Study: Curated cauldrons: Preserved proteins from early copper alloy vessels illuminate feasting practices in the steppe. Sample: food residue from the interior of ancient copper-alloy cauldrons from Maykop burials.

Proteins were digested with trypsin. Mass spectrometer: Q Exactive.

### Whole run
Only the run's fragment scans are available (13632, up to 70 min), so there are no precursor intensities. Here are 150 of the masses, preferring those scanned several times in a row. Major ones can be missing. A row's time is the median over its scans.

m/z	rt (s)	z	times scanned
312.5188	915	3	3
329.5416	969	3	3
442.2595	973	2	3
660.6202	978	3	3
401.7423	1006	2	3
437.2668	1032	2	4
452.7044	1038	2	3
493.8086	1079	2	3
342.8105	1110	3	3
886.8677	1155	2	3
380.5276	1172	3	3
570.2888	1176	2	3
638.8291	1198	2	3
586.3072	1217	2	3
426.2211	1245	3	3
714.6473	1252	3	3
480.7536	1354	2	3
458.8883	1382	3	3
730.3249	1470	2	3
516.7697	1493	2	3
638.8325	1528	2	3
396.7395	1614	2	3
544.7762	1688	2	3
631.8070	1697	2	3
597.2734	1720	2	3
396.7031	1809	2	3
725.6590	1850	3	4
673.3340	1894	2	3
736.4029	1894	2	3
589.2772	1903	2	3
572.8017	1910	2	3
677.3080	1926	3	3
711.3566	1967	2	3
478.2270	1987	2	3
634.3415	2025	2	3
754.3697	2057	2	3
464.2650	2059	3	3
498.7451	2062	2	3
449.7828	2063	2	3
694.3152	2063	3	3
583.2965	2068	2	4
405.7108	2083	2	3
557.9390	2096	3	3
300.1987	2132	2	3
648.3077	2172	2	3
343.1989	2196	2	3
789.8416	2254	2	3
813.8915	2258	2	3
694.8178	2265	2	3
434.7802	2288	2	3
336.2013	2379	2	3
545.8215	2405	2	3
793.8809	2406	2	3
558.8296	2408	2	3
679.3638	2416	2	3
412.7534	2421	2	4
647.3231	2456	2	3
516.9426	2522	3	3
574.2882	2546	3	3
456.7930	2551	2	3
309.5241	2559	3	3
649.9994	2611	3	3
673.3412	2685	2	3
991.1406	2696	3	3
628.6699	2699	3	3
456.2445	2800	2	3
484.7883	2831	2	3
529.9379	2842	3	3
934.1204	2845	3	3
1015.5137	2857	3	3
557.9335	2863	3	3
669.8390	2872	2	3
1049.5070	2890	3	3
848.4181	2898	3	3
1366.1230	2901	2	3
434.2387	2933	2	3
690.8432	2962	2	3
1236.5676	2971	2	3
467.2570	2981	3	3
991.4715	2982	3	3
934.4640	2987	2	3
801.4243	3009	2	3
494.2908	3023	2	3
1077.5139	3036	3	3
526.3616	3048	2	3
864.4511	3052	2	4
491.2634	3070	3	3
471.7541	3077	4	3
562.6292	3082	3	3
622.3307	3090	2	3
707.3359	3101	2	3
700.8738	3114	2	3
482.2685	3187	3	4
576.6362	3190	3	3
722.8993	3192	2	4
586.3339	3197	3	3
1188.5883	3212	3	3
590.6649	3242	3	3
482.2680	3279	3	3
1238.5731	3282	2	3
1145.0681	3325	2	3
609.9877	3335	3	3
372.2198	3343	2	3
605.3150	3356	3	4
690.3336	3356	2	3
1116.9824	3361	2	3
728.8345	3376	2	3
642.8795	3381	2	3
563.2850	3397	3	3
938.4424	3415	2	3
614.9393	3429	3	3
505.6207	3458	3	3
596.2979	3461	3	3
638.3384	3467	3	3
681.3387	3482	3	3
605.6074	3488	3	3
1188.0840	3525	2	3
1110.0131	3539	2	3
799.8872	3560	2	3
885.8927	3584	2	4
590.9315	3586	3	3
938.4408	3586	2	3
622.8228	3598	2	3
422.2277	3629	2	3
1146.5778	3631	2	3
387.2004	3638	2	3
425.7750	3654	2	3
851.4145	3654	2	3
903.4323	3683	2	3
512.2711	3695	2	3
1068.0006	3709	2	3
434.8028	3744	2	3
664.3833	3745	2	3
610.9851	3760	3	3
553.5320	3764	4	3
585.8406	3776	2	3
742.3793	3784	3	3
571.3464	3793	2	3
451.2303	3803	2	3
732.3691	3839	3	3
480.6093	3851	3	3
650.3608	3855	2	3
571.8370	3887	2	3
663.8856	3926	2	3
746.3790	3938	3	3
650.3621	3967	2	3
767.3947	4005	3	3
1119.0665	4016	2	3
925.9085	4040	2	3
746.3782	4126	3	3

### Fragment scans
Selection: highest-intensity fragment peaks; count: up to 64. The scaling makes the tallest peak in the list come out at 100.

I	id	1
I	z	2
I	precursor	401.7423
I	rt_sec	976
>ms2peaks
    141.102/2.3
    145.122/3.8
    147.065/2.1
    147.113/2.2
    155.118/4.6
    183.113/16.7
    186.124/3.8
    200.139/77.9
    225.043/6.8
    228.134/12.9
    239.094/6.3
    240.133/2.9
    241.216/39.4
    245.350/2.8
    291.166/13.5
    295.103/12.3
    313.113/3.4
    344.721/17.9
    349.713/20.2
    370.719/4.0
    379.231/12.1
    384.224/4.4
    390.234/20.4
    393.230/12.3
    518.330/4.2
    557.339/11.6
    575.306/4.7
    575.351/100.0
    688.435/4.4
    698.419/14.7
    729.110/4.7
Labelled peaks: y1 at 147.113, y3 at 291.166, y4 at 390.234, y5 at 518.330, y6 at 575.351, y7 at 688.435, y7++ at 344.721, b2 at 228.134, y6-H2O at 557.339, a2 at 200.139, precursor-NH3++ at 393.230, internal GK at 186.124
Peptide matches: {"NLGKVGSK": "99%"}
Source protein: Albumin (ALB, P02768, Homo sapiens), a common contaminant

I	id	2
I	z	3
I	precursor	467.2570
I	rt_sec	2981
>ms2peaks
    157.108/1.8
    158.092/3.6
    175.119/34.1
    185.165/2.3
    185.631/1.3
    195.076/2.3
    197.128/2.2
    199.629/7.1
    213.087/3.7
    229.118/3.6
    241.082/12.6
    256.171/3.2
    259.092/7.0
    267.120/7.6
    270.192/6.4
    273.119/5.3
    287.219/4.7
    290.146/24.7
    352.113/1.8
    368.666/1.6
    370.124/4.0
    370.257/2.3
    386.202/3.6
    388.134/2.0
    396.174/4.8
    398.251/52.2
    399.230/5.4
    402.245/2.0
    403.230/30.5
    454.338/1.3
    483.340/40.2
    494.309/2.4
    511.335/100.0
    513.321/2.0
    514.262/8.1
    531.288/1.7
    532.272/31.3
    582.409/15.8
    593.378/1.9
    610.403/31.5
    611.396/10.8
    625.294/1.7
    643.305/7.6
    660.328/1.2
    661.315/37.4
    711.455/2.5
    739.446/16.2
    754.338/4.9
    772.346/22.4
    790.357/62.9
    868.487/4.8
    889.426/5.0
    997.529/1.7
Labelled peaks: y1 at 175.119, y2 at 290.146, y3 at 403.230, y4 at 532.272, y5 at 661.315, y6 at 790.357, y7 at 889.426, b2 at 270.192, b3 at 398.251, b3++ at 199.629, b4 at 511.335, b4++ at 256.171, b5 at 610.403, b6 at 739.446, b7 at 868.487, b8 at 997.529, y1-H2O at 157.108, y1-NH3 at 158.092, y2-NH3 at 273.119, y3-NH3 at 386.202, y4-H2O at 514.262, y5-H2O at 643.305, y6-H2O at 772.346, b4-NH3 at 494.309, b5-NH3 at 593.378, a3 at 370.257, a4 at 483.340, a5 at 582.409, a6 at 711.455, internal VE at 229.118, internal EE-H2O at 241.082, internal EE at 259.092, internal EEE-H2O at 370.124, internal EEE at 388.134
Peptide matches: {"RIQLVEEELDR": "99%"}
Source protein: Tropomyosin alpha-4 chain (JEQ12_009056, A0A6P3E0T4)

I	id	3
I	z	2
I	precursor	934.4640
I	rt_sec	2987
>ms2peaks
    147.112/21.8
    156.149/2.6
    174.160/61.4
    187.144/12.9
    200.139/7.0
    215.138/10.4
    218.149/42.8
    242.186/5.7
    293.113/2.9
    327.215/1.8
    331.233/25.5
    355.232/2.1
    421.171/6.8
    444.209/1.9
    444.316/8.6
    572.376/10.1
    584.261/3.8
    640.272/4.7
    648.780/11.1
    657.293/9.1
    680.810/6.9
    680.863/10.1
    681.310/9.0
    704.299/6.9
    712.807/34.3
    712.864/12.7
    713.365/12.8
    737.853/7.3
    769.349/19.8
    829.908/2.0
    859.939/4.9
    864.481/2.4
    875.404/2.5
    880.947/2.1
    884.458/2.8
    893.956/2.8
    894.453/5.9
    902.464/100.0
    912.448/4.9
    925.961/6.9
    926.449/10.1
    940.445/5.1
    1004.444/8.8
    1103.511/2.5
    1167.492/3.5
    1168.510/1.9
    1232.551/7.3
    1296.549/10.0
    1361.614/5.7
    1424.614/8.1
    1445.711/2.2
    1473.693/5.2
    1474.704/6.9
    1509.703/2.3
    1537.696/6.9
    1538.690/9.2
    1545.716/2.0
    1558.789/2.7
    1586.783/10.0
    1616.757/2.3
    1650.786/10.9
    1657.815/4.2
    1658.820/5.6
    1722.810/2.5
Labelled peaks: y1 at 147.112, y2 at 218.149, y3 at 331.233, y4 at 444.316, y5 at 572.376, y7 at 864.481, y11++ at 712.864, b2 at 215.138, b4 at 444.209, b7 at 875.404, b8 at 1004.444, b9++ at 584.261, b10 at 1296.549, b10++ at 648.780, b11 at 1424.614, b11++ at 712.807, b12 at 1537.696, b12++ at 769.349, b13 at 1650.786, y2-H2O at 200.139, y11-CH4SO++ at 680.863, b8-CH4SO at 940.445, b9-CH4SO at 1103.511, b10-CH4SO at 1232.551, b10-NH3++ at 640.272, b11-NH3++ at 704.299, b12-CH4SO at 1473.693, b13-CH4SO at 1586.783, b14-CH4SO at 1657.815, a2 at 187.144, a12 at 1509.703, precursor-CH4SO++ at 902.464, internal EY at 293.113, internal QLI at 355.232, internal QEY at 421.171, y11++ isotope at 713.365, b12-CH4SO isotope at 1474.704, b12 isotope at 1538.690, b14-CH4SO isotope at 1658.820
Peptide matches: {"TLNDM[Oxidation]RQEYEQLIAK": "99%"}
Source protein: Keratin, type I cytoskeletal 9 (KRT9, P35527, Homo sapiens) (or a close relative), a common contaminant

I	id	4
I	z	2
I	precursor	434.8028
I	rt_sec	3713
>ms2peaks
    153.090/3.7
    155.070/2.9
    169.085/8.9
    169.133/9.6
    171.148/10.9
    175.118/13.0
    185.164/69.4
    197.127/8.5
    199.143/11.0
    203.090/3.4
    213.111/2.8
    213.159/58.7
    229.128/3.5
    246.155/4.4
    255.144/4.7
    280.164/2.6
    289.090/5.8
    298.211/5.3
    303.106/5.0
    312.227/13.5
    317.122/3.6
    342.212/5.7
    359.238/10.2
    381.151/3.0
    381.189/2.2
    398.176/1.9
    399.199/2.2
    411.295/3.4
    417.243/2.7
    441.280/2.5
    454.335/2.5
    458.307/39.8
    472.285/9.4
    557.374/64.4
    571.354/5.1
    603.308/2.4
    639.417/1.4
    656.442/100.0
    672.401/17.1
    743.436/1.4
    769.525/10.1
Labelled peaks: y1 at 175.118, y2 at 246.155, y3 at 359.238, y4 at 458.307, y5 at 557.374, y6 at 656.442, y7 at 769.525, b2 at 213.159, b3 at 312.227, b4 at 411.295, y2-NH3 at 229.128, y3-NH3 at 342.212, y4-NH3 at 441.280, y6-NH3 at 639.417, a2 at 185.164, internal VV-CO at 171.148, internal VV at 199.143, internal VVV at 298.211
Peptide matches: {"VLVVVLAR": "99%"}
Source protein: Hemoglobin subunit beta (HBB, P02075) (or a close relative)

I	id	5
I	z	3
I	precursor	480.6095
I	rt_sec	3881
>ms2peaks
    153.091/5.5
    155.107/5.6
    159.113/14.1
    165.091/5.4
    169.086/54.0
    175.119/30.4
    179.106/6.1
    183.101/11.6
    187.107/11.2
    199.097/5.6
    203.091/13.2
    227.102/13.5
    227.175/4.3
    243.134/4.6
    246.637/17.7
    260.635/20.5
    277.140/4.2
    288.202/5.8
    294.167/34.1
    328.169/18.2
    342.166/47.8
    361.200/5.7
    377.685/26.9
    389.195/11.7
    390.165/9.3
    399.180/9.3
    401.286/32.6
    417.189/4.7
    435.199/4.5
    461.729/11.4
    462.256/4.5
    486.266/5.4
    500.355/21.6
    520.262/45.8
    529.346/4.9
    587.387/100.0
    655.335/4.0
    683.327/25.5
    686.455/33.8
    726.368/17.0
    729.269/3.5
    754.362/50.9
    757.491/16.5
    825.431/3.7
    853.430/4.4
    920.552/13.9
Labelled peaks: y1 at 175.119, y2 at 288.202, y3 at 401.286, y4 at 500.355, y5 at 587.387, y6 at 686.455, y7 at 757.491, y8 at 920.552, b2 at 294.167, b4 at 520.262, b4++ at 260.635, b5 at 683.327, b5++ at 342.166, b6 at 754.362, b6++ at 377.685, b7 at 853.430, b2-NH3 at 277.140, b3-H2O++ at 187.107, b8-H2O++ at 461.729, a5 at 655.335, a6 at 726.368, a7 at 825.431, internal PE at 227.102, internal LL at 227.175, internal PEY at 390.165
Peptide matches: {"RHPEYAVSVLLR": "99%"}
Source protein: Albumin (ALB, P02769, Bos taurus), a common contaminant

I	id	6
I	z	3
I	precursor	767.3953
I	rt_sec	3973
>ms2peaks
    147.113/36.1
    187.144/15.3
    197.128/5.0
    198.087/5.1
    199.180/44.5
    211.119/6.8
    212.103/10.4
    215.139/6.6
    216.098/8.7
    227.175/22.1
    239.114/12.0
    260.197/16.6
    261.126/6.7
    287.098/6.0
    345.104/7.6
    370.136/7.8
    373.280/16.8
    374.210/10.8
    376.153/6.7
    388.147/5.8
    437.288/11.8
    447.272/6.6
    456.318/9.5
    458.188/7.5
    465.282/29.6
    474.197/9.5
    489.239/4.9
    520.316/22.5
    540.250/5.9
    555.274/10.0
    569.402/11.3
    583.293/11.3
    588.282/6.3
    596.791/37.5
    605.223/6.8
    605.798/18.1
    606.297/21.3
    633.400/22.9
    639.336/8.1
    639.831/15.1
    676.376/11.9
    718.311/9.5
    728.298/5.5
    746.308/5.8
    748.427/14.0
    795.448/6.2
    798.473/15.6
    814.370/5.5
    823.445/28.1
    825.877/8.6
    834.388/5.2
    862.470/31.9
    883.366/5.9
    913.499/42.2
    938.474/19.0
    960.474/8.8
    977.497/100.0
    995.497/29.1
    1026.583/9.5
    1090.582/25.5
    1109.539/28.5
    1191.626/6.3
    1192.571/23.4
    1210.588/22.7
Labelled peaks: y1 at 147.113, y2 at 260.197, y3 at 373.280, y3++ at 187.144, y4 at 520.316, y5 at 633.400, y6 at 748.427, y7 at 862.470, y8 at 977.497, y9 at 1090.582, y10 at 1191.626, b2 at 227.175, b4 at 465.282, b6 at 676.376, b7 at 823.445, b8 at 938.474, b9 at 995.497, b10 at 1109.539, b10++ at 555.274, b11 at 1210.588, b11++ at 605.798, b15++ at 834.388, y4-CH4SO at 456.318, y5-CH4SO at 569.402, y7-CH4SO at 798.473, y8-CH4SO at 913.499, y8-NH3 at 960.474, y9-CH4SO at 1026.583, b4-H2O at 447.272, b11-H2O at 1192.571, b11-H2O++ at 596.791, b15-NH3++ at 825.877, a2 at 199.180, a4 at 437.288, a7 at 795.448, internal IT-H2O at 197.128, internal NT-H2O at 198.087, internal TH-CO at 211.119, internal PN at 212.103, internal IT at 215.139, internal NT at 216.098, internal TH at 239.114, internal IM[Oxidation] at 261.126, internal N[Deamidated]GN at 287.098, internal DND at 345.104, internal IM[Oxidation]L at 374.210, internal DIM[Oxidation] at 376.153, internal N[Deamidated]GNT at 388.147, internal LDND at 458.188, internal PNFN[Deamidated] at 474.197, internal DIM[Oxidation]L at 489.239, b11++ isotope at 606.297
Peptide matches: {"IITHPNFN[Deamidated]GNTLDNDIM[Oxidation]LIK": "99%"}
Source protein: Trypsin (P00761, Sus scrofa), a common contaminant

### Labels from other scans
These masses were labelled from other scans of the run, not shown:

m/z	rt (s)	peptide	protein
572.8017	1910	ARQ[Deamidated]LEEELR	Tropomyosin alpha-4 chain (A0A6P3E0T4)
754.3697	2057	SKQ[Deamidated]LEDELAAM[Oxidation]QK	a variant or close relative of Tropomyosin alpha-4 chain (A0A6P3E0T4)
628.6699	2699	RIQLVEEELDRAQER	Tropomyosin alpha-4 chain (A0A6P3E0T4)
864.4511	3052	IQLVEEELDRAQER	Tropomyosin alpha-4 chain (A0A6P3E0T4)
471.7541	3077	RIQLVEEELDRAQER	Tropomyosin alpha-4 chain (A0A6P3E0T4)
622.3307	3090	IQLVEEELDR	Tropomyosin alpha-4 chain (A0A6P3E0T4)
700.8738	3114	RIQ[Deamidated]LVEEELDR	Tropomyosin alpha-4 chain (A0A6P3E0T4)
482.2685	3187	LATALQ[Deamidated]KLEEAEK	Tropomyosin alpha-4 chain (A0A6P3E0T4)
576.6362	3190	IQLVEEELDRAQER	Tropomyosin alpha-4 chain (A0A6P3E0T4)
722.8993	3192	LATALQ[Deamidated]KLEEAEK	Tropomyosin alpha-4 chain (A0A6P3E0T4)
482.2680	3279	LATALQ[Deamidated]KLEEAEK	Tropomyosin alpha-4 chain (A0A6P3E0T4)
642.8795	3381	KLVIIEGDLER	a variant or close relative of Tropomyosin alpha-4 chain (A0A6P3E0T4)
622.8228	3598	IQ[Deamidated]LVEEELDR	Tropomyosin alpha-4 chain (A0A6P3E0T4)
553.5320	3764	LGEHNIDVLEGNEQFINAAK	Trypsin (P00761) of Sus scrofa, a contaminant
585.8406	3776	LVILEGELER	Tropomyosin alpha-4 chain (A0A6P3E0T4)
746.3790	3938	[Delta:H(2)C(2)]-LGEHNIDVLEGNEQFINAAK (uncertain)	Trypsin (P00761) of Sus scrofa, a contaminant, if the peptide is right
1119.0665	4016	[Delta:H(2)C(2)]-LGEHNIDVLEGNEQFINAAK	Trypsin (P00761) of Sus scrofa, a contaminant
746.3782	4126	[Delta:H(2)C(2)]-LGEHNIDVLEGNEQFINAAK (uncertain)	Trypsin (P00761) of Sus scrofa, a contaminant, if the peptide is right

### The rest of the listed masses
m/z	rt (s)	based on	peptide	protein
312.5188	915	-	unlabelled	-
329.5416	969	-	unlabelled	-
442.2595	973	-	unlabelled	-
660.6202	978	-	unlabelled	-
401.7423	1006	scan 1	NLGKVGSK	ALB of Homo sapiens, a contaminant
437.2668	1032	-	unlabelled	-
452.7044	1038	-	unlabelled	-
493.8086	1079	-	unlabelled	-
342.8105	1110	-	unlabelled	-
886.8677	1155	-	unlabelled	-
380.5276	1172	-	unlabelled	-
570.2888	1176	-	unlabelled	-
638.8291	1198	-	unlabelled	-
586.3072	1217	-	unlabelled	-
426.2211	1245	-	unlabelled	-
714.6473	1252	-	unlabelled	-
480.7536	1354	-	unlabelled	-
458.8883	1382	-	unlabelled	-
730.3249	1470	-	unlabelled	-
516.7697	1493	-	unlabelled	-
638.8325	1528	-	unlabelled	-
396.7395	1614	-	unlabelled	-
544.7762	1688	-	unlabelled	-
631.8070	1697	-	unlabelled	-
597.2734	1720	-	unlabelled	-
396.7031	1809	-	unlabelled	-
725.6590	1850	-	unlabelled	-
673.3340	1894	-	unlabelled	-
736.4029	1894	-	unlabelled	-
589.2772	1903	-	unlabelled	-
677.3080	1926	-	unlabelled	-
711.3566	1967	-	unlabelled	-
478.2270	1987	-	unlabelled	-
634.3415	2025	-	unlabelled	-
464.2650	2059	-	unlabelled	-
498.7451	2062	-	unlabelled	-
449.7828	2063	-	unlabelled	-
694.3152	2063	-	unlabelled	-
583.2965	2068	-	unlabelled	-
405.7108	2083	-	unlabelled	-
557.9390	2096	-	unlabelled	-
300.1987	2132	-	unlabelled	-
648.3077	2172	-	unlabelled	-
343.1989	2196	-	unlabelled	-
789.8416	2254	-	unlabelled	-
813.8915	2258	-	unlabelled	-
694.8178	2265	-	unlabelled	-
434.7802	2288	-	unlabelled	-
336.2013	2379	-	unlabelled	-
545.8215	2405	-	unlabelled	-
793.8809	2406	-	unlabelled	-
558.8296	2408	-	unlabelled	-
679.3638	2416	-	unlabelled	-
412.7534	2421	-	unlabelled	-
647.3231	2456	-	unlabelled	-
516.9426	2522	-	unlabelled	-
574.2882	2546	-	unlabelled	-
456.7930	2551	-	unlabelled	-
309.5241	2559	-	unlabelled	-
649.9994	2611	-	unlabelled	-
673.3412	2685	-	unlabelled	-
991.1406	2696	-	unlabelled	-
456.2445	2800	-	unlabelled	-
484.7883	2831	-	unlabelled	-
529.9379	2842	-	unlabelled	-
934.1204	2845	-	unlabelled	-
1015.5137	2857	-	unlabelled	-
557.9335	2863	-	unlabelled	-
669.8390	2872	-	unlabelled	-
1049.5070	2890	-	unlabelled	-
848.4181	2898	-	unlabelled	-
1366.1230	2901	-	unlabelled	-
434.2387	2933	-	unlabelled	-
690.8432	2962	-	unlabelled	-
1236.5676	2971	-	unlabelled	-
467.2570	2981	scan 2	RIQLVEEELDR	Tropomyosin alpha-4 chain (A0A6P3E0T4)
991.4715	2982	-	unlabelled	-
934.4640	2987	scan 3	TLNDM[Oxidation]RQEYEQLIAK	KRT9 of Homo sapiens (or a close relative), a contaminant
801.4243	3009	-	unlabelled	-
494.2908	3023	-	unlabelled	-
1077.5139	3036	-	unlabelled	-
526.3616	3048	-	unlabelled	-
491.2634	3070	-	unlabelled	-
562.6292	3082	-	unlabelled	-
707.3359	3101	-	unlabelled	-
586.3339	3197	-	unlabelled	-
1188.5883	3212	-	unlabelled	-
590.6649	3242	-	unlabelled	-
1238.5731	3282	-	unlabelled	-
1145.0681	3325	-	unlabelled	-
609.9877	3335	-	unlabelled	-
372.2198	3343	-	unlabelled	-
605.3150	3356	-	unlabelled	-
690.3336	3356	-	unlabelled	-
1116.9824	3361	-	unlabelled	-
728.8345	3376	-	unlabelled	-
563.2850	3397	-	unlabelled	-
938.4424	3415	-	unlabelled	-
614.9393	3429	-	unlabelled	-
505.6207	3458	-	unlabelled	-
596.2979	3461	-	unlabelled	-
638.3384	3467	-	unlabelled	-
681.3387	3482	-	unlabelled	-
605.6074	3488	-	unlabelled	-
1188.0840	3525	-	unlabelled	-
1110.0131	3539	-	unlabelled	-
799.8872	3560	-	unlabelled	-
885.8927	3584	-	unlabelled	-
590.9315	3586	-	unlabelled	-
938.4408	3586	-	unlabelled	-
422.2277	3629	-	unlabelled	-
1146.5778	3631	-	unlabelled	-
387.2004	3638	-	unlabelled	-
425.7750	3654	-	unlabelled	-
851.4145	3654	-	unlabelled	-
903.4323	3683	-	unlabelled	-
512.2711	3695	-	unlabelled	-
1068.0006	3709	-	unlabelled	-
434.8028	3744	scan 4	VLVVVLAR	HBB (or a close relative)
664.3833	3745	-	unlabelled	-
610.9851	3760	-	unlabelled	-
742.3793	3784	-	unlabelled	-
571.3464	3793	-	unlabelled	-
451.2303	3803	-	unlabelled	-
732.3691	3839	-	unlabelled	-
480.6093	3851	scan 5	RHPEYAVSVLLR	ALB of Bos taurus, a contaminant
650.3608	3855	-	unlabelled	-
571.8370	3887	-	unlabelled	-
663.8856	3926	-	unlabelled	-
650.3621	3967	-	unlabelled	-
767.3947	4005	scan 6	IITHPNFN[Deamidated]GNTLDNDIM[Oxidation]LIK	Trypsin (P00761) of Sus scrofa, a contaminant
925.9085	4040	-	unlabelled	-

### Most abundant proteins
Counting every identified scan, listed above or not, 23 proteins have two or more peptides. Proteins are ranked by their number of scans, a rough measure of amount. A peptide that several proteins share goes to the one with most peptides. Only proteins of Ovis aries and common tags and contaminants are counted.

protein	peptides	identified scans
Tropomyosin alpha-4 chain (JEQ12_009056, A0A6P3E0T4)	34	242
Trypsin (P00761, Sus scrofa), a common contaminant	17	97
Keratin, type II cytoskeletal 1 (KRT1, P04264, Homo sapiens), a common contaminant	19	31
Keratin, type I cytoskeletal 10 (KRT10, P13645, Homo sapiens), a common contaminant	18	27
Albumin (ALB, P02769, Bos taurus), a common contaminant	11	18
Keratin, type I cytoskeletal 9 (KRT9, P35527, Homo sapiens), a common contaminant	11	17
Uncharacterized protein (MYH1, A0AC11C1S8)	6	12
Keratin, type II cytoskeletal 2 epidermal (KRT2, P35908, Homo sapiens), a common contaminant	8	10
Hemoglobin subunit beta (HBB, P02075) (or a close relative)	6	9
Albumin (ALB, P02768, Homo sapiens), a common contaminant	6	7
Tropomyosin 2 (TPM2, A0AC11B041)	2	6
Keratin, type I cytoskeletal 14 (KRT14, P02533, Homo sapiens), a common contaminant	3	5
Hemoglobin subunit alpha (HBA, P01966, Bos taurus), a common contaminant	3	5
Keratin, type II microfibrillar, component 7C (P15241)	4	4
Albumin (ALB, P14639)	2	4
Keratin, type I microfibrillar 48 kDa, component 8C-1 (P02534)	3	3
Hemoglobin subunit beta (HBB, P02070, Bos taurus), a common contaminant	2	3
Collagen type I alpha 2 chain (COL1A2, A0AC11C1N4)	2	3
Myosin light chain kinase, smooth muscle (MYLK, O02827)	2	2
Desmoglein-1 (DSG1, Q02413, Homo sapiens), a common contaminant	2	2
ATP synthase subunit beta (JEQ12_014590, A0A836AL76)	2	2
Desmin (DES, A0AC11BPC1)	2	2
Troponin T3, fast skeletal type (TNNT3, A0AC11B8U0)	2	2